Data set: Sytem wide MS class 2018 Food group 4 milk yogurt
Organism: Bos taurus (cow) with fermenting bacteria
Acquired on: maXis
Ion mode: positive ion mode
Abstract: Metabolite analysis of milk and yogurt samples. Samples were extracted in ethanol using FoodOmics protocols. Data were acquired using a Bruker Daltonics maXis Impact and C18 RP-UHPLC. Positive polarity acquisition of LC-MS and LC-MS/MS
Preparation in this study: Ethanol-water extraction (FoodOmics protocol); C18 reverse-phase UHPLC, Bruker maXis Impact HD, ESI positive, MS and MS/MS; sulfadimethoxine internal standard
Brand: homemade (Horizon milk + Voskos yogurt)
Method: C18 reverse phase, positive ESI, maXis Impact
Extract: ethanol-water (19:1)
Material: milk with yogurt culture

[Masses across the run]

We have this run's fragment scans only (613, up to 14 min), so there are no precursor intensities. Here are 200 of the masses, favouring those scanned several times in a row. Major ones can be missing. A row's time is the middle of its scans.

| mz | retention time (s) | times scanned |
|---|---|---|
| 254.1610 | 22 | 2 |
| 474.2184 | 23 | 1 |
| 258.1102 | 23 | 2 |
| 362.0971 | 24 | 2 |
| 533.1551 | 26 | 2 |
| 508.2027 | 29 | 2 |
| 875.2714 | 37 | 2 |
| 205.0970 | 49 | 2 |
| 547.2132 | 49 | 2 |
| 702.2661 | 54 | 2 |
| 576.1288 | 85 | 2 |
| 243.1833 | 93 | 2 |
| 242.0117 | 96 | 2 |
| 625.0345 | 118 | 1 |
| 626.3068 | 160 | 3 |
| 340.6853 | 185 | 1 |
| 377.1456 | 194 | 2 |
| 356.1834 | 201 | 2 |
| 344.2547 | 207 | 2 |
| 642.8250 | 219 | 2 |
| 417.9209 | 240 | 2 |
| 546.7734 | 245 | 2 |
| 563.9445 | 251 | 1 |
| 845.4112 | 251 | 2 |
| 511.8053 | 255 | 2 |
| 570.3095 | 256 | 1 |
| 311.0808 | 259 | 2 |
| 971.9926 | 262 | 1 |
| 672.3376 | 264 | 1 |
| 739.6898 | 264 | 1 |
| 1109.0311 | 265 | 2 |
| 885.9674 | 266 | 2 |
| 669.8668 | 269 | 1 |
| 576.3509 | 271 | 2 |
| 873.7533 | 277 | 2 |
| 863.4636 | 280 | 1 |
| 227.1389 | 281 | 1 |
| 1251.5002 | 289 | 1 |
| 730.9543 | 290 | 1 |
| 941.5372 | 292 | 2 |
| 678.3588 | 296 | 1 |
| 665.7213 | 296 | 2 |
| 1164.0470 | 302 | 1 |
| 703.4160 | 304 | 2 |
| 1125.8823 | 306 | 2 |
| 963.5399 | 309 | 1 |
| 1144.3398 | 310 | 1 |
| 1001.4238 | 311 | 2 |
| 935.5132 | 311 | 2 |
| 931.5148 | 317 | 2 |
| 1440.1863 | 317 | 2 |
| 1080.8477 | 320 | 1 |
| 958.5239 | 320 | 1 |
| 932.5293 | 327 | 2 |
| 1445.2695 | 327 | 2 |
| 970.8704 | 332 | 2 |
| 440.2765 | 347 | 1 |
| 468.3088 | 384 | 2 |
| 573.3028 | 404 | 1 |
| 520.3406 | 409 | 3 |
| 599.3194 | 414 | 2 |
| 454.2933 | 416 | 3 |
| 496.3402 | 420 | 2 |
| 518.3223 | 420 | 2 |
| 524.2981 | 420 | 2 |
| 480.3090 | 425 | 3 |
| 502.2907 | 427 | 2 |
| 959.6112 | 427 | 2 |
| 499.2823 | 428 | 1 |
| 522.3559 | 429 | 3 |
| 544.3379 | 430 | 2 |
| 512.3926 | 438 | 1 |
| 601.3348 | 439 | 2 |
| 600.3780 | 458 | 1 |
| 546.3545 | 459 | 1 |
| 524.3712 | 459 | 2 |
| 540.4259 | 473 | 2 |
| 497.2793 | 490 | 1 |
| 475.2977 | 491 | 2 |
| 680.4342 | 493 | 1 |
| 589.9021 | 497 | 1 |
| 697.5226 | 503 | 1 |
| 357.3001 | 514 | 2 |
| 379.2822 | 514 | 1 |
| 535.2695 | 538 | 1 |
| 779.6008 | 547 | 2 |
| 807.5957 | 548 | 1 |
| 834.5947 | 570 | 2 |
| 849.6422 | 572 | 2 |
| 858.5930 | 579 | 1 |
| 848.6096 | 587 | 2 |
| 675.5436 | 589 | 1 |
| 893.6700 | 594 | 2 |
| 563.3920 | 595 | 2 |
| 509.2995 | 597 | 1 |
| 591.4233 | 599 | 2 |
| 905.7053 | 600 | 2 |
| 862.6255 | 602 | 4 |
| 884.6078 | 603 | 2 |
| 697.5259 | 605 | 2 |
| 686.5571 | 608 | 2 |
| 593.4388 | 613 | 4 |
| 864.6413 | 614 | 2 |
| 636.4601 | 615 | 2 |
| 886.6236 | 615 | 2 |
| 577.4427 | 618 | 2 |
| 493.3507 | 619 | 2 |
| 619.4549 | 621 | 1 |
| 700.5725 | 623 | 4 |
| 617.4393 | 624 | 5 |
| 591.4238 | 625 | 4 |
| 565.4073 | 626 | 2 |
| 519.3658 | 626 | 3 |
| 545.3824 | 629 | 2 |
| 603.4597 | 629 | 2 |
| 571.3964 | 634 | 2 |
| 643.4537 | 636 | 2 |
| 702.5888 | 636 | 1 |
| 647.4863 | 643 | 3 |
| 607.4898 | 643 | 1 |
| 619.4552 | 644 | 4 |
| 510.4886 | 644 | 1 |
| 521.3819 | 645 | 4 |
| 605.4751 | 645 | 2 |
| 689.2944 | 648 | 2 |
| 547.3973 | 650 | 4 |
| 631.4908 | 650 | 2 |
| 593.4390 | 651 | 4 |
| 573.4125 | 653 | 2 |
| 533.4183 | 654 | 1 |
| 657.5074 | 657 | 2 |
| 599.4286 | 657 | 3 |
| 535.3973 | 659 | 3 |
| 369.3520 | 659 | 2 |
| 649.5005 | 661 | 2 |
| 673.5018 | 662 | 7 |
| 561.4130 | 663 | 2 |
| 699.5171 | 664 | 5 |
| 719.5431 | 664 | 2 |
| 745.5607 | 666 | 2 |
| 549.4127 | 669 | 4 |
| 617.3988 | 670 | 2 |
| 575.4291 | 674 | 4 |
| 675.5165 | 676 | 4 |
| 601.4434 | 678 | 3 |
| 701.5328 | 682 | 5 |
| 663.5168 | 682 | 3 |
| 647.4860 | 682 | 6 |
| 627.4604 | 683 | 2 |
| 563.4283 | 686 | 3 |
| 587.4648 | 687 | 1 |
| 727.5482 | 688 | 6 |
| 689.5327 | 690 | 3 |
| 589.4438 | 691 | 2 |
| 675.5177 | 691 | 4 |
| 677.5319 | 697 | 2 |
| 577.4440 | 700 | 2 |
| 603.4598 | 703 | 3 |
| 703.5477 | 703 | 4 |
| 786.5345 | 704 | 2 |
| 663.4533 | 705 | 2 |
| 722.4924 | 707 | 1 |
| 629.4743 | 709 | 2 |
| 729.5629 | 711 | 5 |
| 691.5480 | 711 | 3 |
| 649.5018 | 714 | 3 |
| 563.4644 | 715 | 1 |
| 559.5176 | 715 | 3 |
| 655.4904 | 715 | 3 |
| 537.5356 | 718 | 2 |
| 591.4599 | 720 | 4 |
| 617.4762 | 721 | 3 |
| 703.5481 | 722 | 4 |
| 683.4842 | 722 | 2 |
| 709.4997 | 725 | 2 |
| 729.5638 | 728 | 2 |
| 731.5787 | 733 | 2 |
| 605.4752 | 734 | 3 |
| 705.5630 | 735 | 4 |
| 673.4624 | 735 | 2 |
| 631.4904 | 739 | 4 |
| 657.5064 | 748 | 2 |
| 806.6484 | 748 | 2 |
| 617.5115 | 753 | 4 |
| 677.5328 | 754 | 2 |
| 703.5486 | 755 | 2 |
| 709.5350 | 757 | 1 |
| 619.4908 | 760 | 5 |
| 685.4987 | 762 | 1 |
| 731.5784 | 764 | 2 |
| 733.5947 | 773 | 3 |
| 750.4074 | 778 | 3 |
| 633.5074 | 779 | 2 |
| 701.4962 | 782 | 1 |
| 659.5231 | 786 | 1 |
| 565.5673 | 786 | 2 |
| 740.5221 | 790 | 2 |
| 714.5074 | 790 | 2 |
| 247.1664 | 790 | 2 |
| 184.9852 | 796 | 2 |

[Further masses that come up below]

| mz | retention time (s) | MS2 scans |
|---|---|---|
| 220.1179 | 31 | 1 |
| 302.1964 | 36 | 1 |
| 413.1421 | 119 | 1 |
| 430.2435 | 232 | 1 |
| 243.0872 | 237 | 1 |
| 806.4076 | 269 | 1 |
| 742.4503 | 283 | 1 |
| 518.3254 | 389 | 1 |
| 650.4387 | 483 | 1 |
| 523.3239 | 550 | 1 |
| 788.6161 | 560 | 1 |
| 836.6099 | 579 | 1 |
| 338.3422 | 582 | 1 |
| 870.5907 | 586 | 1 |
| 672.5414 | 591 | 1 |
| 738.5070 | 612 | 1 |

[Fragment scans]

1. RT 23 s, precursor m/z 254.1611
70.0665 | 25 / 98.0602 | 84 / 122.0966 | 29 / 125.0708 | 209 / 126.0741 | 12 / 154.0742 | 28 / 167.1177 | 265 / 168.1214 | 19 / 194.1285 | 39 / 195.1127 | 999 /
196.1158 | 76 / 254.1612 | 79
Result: [M+H]+ of C11H19N5O2; a weak lead is Verpacamide A, NC(N)=NCCCC1NC(=O)C2CCCN2C1=O or something close to it. Likely class: Carboxylic acids and derivatives.

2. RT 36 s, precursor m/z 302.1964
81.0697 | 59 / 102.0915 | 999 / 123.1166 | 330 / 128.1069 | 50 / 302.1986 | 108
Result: [M+H]+ of C15H27NO5; best candidate, uncertain: CC1(C)CC(OC(=O)CCC(=O)O)CC(C)(C)N1CCO.
Candidates for C15H27NO5 [M+H]+, with the chance of each:
  0.66 CC1(C)CC(OC(=O)CCC(=O)O)CC(C)(C)N1CCO
  0.05 CC1(C)CC(O)CC(C)(C)N1CCOC(=O)CCC(=O)O
  0.04 CCON1C(C)(C)CC(OC(=O)CCC(=O)O)CC1(C)C
  0.03 CC(O)N1C(C)(C)CC(OC(=O)CCC(=O)O)CC1(C)C
  0.22 none of these

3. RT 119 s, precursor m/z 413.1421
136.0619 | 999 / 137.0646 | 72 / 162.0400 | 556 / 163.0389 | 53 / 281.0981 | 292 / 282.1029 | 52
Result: Neutral formula C15H20N6O8 ([M+H]+); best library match N6-Threonylcarbamoyladenosine, SMILES CC(O)C(NC(=O)Nc1ncnc2c1ncn2C1OC(CO)C(O)C1O)C(=O)O.

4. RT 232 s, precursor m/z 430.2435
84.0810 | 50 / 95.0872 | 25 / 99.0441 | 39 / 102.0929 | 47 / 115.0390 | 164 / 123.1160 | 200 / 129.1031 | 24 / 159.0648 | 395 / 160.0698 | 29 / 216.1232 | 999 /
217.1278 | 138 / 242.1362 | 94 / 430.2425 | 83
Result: Likely COC(=O)CCC(=O)OCCN1C(C)(C)CC(OC(=O)CCC(=O)OC)CC1(C)C (C21H35NO8, [M+H]+). Likely class: Carboxylic acids and derivatives.
Candidates for C21H35NO8 [M+H]+, with the chance of each:
  0.78 COC(=O)CCC(=O)OCCN1C(C)(C)CC(OC(=O)CCC(=O)OC)CC1(C)C
  0.22 none of these

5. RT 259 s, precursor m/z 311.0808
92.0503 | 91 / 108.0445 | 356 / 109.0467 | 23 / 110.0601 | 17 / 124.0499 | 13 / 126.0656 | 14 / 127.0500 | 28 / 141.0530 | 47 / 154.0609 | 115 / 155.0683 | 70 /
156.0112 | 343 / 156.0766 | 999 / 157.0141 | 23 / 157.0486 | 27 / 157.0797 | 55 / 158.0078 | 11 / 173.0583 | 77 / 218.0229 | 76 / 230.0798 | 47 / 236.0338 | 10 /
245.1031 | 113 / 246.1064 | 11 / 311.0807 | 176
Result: Likely Sulfadimethoxine, COc1cc(NS(=O)(=O)c2ccc(N)cc2)nc(OC)n1 (C12H14N4O4S, [M+H]+).
Candidates for C12H14N4O4S [M+H]+, with the chance of each:
  0.79 Sulfadimethoxine, COc1cc(NS(=O)(=O)c2ccc(N)cc2)nc(OC)n1
  0.09 sulphamoprine, COc1cc(OC)nc(NS(=O)(=O)c2ccc(N)cc2)n1
  0.05 Sulfadoxine, COc1ncnc(NS(=O)(=O)c2ccc(N)cc2)c1OC
  0.07 none of these

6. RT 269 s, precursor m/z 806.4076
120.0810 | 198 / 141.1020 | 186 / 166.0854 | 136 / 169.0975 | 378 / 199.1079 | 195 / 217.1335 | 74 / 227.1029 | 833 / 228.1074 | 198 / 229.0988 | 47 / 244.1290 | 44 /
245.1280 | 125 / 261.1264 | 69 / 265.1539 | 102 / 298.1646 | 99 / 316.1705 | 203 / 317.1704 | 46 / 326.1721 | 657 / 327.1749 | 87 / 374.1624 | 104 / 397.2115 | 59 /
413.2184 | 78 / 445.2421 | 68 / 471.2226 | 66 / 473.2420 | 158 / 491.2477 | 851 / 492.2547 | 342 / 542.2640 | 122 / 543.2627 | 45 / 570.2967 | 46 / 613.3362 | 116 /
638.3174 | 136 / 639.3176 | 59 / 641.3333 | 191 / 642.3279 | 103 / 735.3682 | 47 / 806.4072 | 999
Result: [M+H]+ of C41H55N7O10; probably CC(N)C(=O)N1CCCC1C(=O)NC(Cc1ccccc1)C(=O)N1CCCC1C(=O)NC(CCC(=O)O)C(=O)NC(C(=O)NC(Cc1ccccc1)C(=O)O)C(C)C or a near isomer.

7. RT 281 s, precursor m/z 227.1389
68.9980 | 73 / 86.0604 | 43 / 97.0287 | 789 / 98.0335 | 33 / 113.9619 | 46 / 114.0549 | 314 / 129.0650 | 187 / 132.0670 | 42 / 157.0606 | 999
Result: [M+H]+ of C11H18N2O3; best candidate, uncertain: pentobarbital, CCCC(C)C1(CC)C(=O)NC(=O)NC1=O.
Candidates for C11H18N2O3 [M+H]+, with the chance of each:
  0.58 pentobarbital, CCCC(C)C1(CC)C(=O)NC(=O)NC1=O
  0.06 5-ethyl-5-pentan-3-yl-1,3-diazinane-2,4,6-trione, CCC(CC)C1(CC)C(=O)NC(=O)NC1=O
  0.06 Amobarbital, CCC1(CCC(C)C)C(=O)N=C(O)NC1=O
  0.05 5-ethyl-1-pentan-2-yl-1,3-diazinane-2,4,6-trione, CCCC(C)N1C(=O)NC(=O)C(CC)C1=O
  0.25 none of these

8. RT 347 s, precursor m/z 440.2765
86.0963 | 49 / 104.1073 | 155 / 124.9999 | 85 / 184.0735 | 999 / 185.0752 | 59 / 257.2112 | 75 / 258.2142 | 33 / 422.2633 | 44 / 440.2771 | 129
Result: LPC 12:0, C20H42NO7P, [M+H]+; lysophosphatidylcholine by its class-specific fragments.

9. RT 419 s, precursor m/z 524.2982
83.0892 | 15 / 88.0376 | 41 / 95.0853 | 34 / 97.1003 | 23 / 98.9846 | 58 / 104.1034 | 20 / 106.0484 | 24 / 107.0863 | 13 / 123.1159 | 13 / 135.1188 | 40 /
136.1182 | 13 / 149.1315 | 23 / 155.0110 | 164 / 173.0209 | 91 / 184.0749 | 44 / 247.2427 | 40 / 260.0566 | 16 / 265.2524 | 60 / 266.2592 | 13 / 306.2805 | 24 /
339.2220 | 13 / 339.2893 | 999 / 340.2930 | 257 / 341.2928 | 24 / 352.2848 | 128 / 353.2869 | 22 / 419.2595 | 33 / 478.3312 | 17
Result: C24H46NO9P, [M+H]+: LPS 18:1 or an isomer (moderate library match).

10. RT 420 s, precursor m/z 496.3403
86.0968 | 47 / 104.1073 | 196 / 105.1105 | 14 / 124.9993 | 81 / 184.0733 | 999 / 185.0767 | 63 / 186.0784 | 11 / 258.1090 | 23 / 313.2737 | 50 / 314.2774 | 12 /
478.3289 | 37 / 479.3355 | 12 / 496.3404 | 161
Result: lysophosphatidylcholine; LPC 16:0; C24H50NO7P; [M+H]+.

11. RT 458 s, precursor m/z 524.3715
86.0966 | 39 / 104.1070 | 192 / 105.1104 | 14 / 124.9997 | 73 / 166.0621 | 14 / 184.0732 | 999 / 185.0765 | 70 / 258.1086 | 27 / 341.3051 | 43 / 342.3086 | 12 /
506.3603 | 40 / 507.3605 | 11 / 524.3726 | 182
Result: [M+H]+ of LPC 18:0, C26H54NO7P (rule-based lipid annotation).

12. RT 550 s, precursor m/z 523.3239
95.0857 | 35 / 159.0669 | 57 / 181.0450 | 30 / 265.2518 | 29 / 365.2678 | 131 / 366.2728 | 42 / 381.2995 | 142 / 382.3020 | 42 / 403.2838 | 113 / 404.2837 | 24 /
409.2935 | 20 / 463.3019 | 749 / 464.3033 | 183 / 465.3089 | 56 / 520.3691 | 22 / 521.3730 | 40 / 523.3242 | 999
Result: [M+Na]+ of C27H48O8; a weak lead is 2,3-diacetyloxypropyl 12-acetyloxyoctadecanoate, CCCCCCC(CCCCCCCCCCC(=O)OCC(COC(C)=O)OC(C)=O)OC(C)=O or something close to it.
Candidates for C27H48O8 [M+Na]+, with the chance of each:
  0.37 2,3-diacetyloxypropyl 12-acetyloxyoctadecanoate, CCCCCCC(CCCCCCCCCCC(=O)OCC(COC(C)=O)OC(C)=O)OC(C)=O
  0.07 1,3-diacetyloxypropan-2-yl 12-acetyloxyoctadecanoate, CCCCCCC(CCCCCCCCCCC(=O)OC(COC(C)=O)COC(C)=O)OC(C)=O
  0.06 CCCCCCCC(CCCCCCCCCC(=O)OCC(COC(C)=O)OC(C)=O)OC(C)=O
  0.03 2,3-diacetyloxypropyl 3-acetyloxyoctadecanoate, CCCCCCCCCCCCCCCC(CC(=O)OCC(COC(C)=O)OC(C)=O)OC(C)=O
  0.47 none of these

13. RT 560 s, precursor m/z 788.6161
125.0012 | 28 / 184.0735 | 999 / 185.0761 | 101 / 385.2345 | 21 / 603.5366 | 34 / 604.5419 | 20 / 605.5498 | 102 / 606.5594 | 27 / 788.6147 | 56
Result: Lipid: PC 36:1 (C44H86NO8P, [M+H]+).

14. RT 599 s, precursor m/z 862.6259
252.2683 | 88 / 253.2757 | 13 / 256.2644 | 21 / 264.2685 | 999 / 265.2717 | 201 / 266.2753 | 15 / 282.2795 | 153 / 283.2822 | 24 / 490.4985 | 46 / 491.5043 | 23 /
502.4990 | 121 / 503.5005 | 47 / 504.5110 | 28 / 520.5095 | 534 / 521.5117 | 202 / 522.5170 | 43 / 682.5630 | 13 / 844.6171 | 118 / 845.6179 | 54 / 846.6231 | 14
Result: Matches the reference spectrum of Hex2Cer 18:1;O2/16:0: C46H87NO13, ion [M+H]+.

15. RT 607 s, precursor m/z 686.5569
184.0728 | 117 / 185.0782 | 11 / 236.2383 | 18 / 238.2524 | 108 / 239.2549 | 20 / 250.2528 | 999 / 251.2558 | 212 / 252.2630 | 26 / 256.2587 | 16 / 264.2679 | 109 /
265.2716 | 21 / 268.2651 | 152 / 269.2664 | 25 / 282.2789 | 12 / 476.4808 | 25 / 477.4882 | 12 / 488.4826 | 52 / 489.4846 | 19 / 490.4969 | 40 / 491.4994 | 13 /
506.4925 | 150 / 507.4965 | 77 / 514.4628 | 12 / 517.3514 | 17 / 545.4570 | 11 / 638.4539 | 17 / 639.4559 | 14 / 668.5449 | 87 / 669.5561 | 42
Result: Tentatively the lipid HexCer 33:1;O2 (C39H75NO8, [M+H]+).

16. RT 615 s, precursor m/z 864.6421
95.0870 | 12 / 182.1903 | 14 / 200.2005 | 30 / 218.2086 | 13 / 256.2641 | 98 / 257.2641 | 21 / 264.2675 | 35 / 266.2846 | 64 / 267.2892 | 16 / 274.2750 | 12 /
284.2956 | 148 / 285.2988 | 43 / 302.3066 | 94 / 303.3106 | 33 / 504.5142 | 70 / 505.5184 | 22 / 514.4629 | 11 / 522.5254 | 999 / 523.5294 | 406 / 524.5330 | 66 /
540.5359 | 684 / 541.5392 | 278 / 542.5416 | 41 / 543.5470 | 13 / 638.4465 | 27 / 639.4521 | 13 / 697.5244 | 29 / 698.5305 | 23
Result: Tentatively the lipid Hex2Cer 34:0;O2 (C46H89NO13, [M+H]+).

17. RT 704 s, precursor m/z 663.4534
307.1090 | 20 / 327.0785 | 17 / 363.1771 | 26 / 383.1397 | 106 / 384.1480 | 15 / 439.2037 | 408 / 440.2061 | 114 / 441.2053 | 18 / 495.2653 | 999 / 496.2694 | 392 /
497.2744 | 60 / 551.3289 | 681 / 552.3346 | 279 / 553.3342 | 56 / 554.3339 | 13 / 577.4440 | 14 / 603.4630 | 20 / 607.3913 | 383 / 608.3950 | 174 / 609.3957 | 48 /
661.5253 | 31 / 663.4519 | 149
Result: Level 2: Tris(2,4-di-tert-butylphenyl)phosphate | C42H63O4P | [M+H]+ | CC(C)(C)c1ccc(OP(=O)(Oc2ccc(C(C)(C)C)cc2C(C)(C)C)Oc2ccc(C(C)(C)C)cc2C(C)(C)C)c(C(C)(C)C)c1

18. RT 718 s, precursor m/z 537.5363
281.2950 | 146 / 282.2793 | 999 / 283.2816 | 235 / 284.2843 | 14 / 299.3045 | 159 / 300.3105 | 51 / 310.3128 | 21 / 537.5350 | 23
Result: [M+H]+ of C34H68N2O2; a weak lead is N-[2-(hexadecanoylamino)ethyl]hexadecanamide, CCCCCCCCCCCCCCCC(=O)NCCNC(=O)CCCCCCCCCCCCCCC or something close to it. Likely class: Fatty Acyls.

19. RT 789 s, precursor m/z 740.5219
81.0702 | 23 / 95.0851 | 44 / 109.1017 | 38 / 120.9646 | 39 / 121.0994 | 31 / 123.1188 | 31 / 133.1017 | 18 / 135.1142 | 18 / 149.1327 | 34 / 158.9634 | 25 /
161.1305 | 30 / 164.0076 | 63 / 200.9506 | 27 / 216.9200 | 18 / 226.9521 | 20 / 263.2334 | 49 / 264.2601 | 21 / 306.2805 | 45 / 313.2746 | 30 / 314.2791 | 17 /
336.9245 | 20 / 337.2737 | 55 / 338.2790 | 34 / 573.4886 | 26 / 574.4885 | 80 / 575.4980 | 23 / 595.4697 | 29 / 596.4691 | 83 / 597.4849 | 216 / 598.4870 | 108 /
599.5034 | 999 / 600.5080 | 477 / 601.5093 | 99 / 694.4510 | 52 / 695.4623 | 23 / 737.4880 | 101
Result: [M+H]+ of PE 36:4, C41H74NO8P (rule-based lipid annotation).

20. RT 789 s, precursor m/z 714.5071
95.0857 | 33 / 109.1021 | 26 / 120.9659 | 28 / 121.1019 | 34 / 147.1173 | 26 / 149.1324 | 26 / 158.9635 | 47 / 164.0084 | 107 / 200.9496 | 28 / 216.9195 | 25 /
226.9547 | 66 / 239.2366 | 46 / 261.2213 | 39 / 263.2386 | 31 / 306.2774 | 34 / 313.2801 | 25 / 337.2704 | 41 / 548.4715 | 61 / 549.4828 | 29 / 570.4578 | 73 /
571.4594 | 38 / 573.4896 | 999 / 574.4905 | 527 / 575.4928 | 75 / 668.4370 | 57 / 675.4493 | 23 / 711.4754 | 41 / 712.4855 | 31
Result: Fragments are those of a phosphatidylethanolamine. Mass fits PE 34:3, C39H72NO8P, as [M+H]+.

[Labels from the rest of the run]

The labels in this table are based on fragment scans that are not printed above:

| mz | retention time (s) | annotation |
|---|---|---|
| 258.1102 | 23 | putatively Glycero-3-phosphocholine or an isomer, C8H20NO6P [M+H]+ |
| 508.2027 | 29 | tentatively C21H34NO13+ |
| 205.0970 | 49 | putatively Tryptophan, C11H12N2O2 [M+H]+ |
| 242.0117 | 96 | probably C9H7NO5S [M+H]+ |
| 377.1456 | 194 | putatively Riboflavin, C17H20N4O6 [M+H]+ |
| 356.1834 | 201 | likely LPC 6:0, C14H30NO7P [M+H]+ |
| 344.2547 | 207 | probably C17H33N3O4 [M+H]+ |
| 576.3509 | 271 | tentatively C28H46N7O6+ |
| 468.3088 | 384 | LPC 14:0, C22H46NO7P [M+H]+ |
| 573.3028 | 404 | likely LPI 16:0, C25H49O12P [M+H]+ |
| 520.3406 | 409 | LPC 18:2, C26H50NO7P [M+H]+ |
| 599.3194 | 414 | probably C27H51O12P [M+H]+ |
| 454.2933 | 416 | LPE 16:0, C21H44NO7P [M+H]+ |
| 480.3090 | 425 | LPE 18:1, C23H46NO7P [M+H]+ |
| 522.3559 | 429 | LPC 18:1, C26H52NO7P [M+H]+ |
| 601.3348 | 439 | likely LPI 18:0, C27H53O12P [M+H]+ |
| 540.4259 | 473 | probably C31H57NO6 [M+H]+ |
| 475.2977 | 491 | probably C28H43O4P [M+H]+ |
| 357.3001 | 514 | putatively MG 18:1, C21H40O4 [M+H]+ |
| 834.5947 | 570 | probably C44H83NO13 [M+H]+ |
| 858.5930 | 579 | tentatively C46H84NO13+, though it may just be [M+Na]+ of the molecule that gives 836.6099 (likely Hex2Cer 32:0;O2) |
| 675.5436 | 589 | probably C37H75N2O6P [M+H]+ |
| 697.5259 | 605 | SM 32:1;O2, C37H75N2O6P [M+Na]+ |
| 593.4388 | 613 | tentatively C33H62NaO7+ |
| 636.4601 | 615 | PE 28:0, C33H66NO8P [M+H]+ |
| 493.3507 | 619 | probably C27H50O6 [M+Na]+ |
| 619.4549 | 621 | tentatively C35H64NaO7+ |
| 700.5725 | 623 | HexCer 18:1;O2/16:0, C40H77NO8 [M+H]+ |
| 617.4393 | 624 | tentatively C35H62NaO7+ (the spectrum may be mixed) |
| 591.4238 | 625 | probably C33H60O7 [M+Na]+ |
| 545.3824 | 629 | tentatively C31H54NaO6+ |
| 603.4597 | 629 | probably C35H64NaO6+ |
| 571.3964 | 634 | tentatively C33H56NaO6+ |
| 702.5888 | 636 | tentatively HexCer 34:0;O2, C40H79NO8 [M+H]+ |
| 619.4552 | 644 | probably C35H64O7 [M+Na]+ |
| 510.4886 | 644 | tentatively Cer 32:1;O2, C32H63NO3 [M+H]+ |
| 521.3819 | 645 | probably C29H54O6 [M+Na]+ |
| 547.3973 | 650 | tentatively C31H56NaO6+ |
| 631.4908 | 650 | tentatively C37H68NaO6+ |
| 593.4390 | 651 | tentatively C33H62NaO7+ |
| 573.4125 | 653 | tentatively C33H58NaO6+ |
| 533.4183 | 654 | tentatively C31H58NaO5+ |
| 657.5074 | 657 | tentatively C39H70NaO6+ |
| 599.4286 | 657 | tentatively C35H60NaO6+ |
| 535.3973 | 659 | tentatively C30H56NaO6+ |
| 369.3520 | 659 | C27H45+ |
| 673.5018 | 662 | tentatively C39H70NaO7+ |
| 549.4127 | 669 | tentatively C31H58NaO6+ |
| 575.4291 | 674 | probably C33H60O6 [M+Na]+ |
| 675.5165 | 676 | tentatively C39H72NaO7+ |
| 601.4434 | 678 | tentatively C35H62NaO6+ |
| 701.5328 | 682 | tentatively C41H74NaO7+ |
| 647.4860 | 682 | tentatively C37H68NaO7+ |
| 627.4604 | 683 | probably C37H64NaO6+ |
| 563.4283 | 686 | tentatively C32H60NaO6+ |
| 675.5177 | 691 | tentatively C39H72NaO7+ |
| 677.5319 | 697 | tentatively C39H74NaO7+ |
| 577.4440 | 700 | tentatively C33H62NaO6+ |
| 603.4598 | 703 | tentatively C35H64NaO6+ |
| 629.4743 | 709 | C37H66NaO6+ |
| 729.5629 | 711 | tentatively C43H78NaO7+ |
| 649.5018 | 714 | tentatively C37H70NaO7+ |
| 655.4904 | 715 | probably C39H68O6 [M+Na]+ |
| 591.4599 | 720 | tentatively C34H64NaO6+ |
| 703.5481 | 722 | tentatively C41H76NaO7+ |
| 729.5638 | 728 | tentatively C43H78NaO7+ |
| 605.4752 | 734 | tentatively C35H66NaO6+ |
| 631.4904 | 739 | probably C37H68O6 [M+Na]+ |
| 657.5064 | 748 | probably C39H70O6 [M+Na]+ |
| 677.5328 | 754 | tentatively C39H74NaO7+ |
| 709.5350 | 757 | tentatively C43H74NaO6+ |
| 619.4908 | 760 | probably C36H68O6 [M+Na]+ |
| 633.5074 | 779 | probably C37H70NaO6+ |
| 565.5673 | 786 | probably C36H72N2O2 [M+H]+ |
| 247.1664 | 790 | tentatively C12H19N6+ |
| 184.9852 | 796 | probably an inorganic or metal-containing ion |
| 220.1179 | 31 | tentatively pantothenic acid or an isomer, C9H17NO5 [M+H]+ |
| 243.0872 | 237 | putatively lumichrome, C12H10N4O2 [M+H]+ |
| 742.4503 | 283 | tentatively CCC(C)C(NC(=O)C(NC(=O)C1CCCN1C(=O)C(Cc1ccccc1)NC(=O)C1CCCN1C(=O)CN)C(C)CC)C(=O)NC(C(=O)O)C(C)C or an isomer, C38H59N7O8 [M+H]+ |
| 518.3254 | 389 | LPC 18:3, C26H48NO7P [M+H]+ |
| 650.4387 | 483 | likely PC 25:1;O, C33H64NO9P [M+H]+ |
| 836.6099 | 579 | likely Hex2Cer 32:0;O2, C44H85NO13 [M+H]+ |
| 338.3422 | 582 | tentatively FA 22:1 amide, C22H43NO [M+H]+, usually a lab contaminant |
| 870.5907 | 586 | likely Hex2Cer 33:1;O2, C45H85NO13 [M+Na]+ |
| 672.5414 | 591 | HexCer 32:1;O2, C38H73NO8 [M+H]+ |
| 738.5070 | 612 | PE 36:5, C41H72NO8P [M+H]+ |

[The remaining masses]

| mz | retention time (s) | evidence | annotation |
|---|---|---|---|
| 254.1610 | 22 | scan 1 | tentatively Verpacamide A or an isomer, C11H19N5O2 [M+H]+ |
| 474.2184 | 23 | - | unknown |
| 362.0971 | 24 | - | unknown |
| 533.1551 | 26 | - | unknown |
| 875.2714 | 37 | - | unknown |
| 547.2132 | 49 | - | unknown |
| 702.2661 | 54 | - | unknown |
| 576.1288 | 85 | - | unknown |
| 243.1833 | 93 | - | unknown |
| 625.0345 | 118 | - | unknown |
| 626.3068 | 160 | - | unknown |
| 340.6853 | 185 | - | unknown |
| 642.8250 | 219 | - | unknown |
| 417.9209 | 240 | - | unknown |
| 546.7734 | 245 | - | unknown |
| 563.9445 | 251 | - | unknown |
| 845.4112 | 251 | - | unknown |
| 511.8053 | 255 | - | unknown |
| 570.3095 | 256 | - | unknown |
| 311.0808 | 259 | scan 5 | likely Sulfadimethoxine, C12H14N4O4S [M+H]+, often an added standard |
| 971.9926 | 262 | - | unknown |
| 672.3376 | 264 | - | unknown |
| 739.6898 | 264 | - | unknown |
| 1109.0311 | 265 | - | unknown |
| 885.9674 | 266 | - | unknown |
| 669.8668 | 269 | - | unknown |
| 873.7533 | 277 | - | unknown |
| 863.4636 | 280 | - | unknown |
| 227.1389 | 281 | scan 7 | tentatively pentobarbital, C11H18N2O3 [M+H]+ |
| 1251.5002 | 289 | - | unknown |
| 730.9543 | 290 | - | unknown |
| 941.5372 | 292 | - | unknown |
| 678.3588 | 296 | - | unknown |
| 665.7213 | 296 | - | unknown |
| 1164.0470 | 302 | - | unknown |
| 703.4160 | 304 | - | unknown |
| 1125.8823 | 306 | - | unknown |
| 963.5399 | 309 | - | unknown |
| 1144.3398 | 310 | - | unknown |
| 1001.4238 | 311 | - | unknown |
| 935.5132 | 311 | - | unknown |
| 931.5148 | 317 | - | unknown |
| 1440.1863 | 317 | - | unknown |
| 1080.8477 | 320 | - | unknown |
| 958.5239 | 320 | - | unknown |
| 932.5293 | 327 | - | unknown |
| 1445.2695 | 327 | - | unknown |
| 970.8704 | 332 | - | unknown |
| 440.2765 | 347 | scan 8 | LPC 12:0, C20H42NO7P [M+H]+ |
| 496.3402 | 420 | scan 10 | LPC 16:0, C24H50NO7P [M+H]+ |
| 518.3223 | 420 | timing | probably [M+Na]+ of the molecule that gives 496.3402 (LPC 16:0) |
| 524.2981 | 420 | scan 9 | tentatively LPS 18:1 or an isomer, C24H46NO9P [M+H]+ |
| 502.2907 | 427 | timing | probably [M+Na]+ of the molecule that gives 480.3090 (LPE 18:1) |
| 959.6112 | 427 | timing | probably [2M+H]+ of the molecule that gives 480.3090 (LPE 18:1) |
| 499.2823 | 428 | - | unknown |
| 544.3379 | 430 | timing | probably [M+Na]+ of the molecule that gives 522.3559 (LPC 18:1) |
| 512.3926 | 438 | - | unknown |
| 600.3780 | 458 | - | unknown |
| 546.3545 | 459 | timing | probably [M+Na]+ of the molecule that gives 524.3712 (LPC 18:0) |
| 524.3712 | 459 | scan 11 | LPC 18:0, C26H54NO7P [M+H]+ |
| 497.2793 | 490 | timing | probably [M+Na]+ of the molecule that gives 475.2977 (C28H43O4P) |
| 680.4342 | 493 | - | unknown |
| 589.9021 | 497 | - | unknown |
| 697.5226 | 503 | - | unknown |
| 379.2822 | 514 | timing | probably [M+Na]+ of the molecule that gives 357.3001 (putatively MG 18:1) |
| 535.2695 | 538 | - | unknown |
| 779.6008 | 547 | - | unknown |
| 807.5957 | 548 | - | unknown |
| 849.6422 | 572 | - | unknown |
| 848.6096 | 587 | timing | probably [M+H]+ of the molecule that gives 870.5907 (likely Hex2Cer 33:1;O2) |
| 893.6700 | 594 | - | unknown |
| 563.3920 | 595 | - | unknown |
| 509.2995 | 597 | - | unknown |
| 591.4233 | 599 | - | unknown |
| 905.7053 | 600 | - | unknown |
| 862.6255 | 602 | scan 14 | putatively Hex2Cer 18:1;O2/16:0, C46H87NO13 [M+H]+ |
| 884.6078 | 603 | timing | probably [M+Na]+ of the molecule that gives 862.6255 (putatively Hex2Cer 18:1;O2/16:0) |
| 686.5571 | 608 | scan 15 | tentatively HexCer 33:1;O2, C39H75NO8 [M+H]+ |
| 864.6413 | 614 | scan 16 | tentatively Hex2Cer 34:0;O2, C46H89NO13 [M+H]+ |
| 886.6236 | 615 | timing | probably [M+Na]+ of the molecule that gives 864.6413 (tentatively Hex2Cer 34:0;O2) |
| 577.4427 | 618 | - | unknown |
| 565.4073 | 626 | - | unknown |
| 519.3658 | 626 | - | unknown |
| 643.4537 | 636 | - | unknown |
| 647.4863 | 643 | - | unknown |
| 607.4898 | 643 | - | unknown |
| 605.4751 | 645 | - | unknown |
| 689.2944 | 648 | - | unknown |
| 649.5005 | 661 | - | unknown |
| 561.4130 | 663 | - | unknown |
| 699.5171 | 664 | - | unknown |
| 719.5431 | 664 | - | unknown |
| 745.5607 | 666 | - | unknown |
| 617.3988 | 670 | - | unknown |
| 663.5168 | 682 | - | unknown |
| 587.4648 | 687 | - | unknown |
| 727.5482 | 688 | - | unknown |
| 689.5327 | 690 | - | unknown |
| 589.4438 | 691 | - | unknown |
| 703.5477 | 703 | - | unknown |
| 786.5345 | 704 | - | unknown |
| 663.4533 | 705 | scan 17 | putatively Tris(2,4-di-tert-butylphenyl)phosphate, C42H63O4P [M+H]+, usually a lab contaminant |
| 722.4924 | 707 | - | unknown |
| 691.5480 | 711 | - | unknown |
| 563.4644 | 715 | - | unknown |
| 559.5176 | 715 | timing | probably [M+Na]+ of the molecule that gives 537.5356 (tentatively N-[2-(hexadecanoylamino)ethyl]hexadecanamide or an isomer), usually a lab contaminant |
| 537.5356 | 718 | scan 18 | tentatively N-[2-(hexadecanoylamino)ethyl]hexadecanamide or an isomer, C34H68N2O2 [M+H]+, usually a lab contaminant |
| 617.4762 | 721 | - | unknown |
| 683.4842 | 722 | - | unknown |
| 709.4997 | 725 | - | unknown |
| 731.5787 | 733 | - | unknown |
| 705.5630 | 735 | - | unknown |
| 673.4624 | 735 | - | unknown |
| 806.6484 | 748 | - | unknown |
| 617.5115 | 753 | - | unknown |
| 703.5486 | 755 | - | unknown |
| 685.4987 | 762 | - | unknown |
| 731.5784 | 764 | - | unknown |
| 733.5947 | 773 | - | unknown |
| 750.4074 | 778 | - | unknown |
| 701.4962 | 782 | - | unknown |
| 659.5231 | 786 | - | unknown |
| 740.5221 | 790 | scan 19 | PE 36:4, C41H74NO8P [M+H]+ |
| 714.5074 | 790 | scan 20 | PE 34:3, C39H72NO8P [M+H]+ |
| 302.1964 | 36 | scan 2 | tentatively CC1(C)CC(OC(=O)CCC(=O)O)CC(C)(C)N1CCO, C15H27NO5 [M+H]+, usually a lab contaminant |
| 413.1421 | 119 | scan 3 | putatively N6-Threonylcarbamoyladenosine, C15H20N6O8 [M+H]+ |
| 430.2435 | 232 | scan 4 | likely COC(=O)CCC(=O)OCCN1C(C)(C)CC(OC(=O)CCC(=O)OC)CC1(C)C, C21H35NO8 [M+H]+, usually a lab contaminant |
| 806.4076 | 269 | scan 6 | likely CC(N)C(=O)N1CCCC1C(=O)NC(Cc1ccccc1)C(=O)N1CCCC1C(=O)NC(CCC(=O)O)C(=O)NC(C(=O)NC(Cc1ccccc1)C(=O)O)C(C)C or an isomer, C41H55N7O10 [M+H]+ |
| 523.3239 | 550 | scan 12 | tentatively 2,3-diacetyloxypropyl 12-acetyloxyoctadecanoate or an isomer, C27H48O8 [M+Na]+ |
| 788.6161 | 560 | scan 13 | PC 36:1, C44H86NO8P [M+H]+ |

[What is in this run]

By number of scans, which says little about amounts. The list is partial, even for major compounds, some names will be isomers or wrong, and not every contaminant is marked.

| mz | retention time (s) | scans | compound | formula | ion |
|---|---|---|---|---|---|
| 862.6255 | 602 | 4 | putatively Hex2Cer 18:1;O2/16:0 | C46H87NO13 | [M+H]+ |
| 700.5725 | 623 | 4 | HexCer 18:1;O2/16:0 | C40H77NO8 | [M+H]+ |
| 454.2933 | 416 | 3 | LPE 16:0 | C21H44NO7P | [M+H]+ |
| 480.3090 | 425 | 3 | LPE 18:1 | C23H46NO7P | [M+H]+ |
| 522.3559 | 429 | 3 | LPC 18:1 | C26H52NO7P | [M+H]+ |
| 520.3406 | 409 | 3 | LPC 18:2 | C26H50NO7P | [M+H]+ |
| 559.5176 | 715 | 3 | tentatively N-[2-(hexadecanoylamino)ethyl]hexadecanamide or an isomer, usually a lab contaminant | C34H68N2O2 | probably [M+Na]+ |
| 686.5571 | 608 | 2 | tentatively HexCer 33:1;O2 | C39H75NO8 | [M+H]+ |
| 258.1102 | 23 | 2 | putatively Glycero-3-phosphocholine or an isomer | C8H20NO6P | [M+H]+ |
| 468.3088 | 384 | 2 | LPC 14:0 | C22H46NO7P | [M+H]+ |
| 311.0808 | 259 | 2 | likely Sulfadimethoxine, often an added standard | C12H14N4O4S | [M+H]+ |
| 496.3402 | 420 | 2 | LPC 16:0 | C24H50NO7P | [M+H]+ |
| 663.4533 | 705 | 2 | putatively Tris(2,4-di-tert-butylphenyl)phosphate, usually a lab contaminant | C42H63O4P | [M+H]+ |
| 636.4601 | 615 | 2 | PE 28:0 | C33H66NO8P | [M+H]+ |
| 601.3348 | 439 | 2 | likely LPI 18:0 | C27H53O12P | [M+H]+ |
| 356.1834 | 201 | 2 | likely LPC 6:0 | C14H30NO7P | [M+H]+ |
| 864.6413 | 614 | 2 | tentatively Hex2Cer 34:0;O2 | C46H89NO13 | [M+H]+ |
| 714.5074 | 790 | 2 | PE 34:3 | C39H72NO8P | [M+H]+ |
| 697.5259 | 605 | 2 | SM 32:1;O2 | C37H75N2O6P | [M+Na]+ |
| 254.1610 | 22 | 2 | tentatively Verpacamide A or an isomer | C11H19N5O2 | [M+H]+ |
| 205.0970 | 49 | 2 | putatively Tryptophan | C11H12N2O2 | [M+H]+ |
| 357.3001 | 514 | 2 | putatively MG 18:1 | C21H40O4 | [M+H]+ |
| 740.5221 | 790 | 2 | PE 36:4 | C41H74NO8P | [M+H]+ |
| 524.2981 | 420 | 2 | tentatively LPS 18:1 or an isomer | C24H46NO9P | [M+H]+ |
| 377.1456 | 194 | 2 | putatively Riboflavin | C17H20N4O6 | [M+H]+ |
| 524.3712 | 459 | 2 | LPC 18:0 | C26H54NO7P | [M+H]+ |
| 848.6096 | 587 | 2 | likely Hex2Cer 33:1;O2 | C45H85NO13 | probably [M+H]+ |
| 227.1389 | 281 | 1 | tentatively pentobarbital | C11H18N2O3 | [M+H]+ |
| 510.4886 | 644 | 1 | tentatively Cer 32:1;O2 | C32H63NO3 | [M+H]+ |
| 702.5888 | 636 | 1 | tentatively HexCer 34:0;O2 | C40H79NO8 | [M+H]+ |
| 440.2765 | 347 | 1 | LPC 12:0 | C20H42NO7P | [M+H]+ |
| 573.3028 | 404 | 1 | likely LPI 16:0 | C25H49O12P | [M+H]+ |
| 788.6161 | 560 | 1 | PC 36:1 | C44H86NO8P | [M+H]+ |
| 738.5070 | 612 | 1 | PE 36:5 | C41H72NO8P | [M+H]+ |
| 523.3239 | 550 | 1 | tentatively 2,3-diacetyloxypropyl 12-acetyloxyoctadecanoate or an isomer | C27H48O8 | [M+Na]+ |
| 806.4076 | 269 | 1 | likely CC(N)C(=O)N1CCCC1C(=O)NC(Cc1ccccc1)C(=O)N1CCCC1C(=O)NC(CCC(=O)O)C(=O)NC(C(=O)NC(Cc1ccccc1)C(=O)O)C(C)C or an isomer | C41H55N7O10 | [M+H]+ |
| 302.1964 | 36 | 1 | tentatively CC1(C)CC(OC(=O)CCC(=O)O)CC(C)(C)N1CCO, usually a lab contaminant | C15H27NO5 | [M+H]+ |
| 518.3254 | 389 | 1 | LPC 18:3 | C26H48NO7P | [M+H]+ |
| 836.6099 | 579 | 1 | likely Hex2Cer 32:0;O2 | C44H85NO13 | [M+H]+ |
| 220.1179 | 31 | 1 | tentatively pantothenic acid or an isomer | C9H17NO5 | [M+H]+ |
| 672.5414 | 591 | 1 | HexCer 32:1;O2 | C38H73NO8 | [M+H]+ |
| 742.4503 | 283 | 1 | tentatively CCC(C)C(NC(=O)C(NC(=O)C1CCCN1C(=O)C(Cc1ccccc1)NC(=O)C1CCCN1C(=O)CN)C(C)CC)C(=O)NC(C(=O)O)C(C)C or an isomer | C38H59N7O8 | [M+H]+ |
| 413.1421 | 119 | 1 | putatively N6-Threonylcarbamoyladenosine | C15H20N6O8 | [M+H]+ |
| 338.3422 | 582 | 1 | tentatively FA 22:1 amide, usually a lab contaminant | C22H43NO | [M+H]+ |
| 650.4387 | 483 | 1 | likely PC 25:1;O | C33H64NO9P | [M+H]+ |
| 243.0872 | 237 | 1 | putatively lumichrome | C12H10N4O2 | [M+H]+ |
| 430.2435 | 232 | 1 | likely COC(=O)CCC(=O)OCCN1C(C)(C)CC(OC(=O)CCC(=O)OC)CC1(C)C, usually a lab contaminant | C21H35NO8 | [M+H]+ |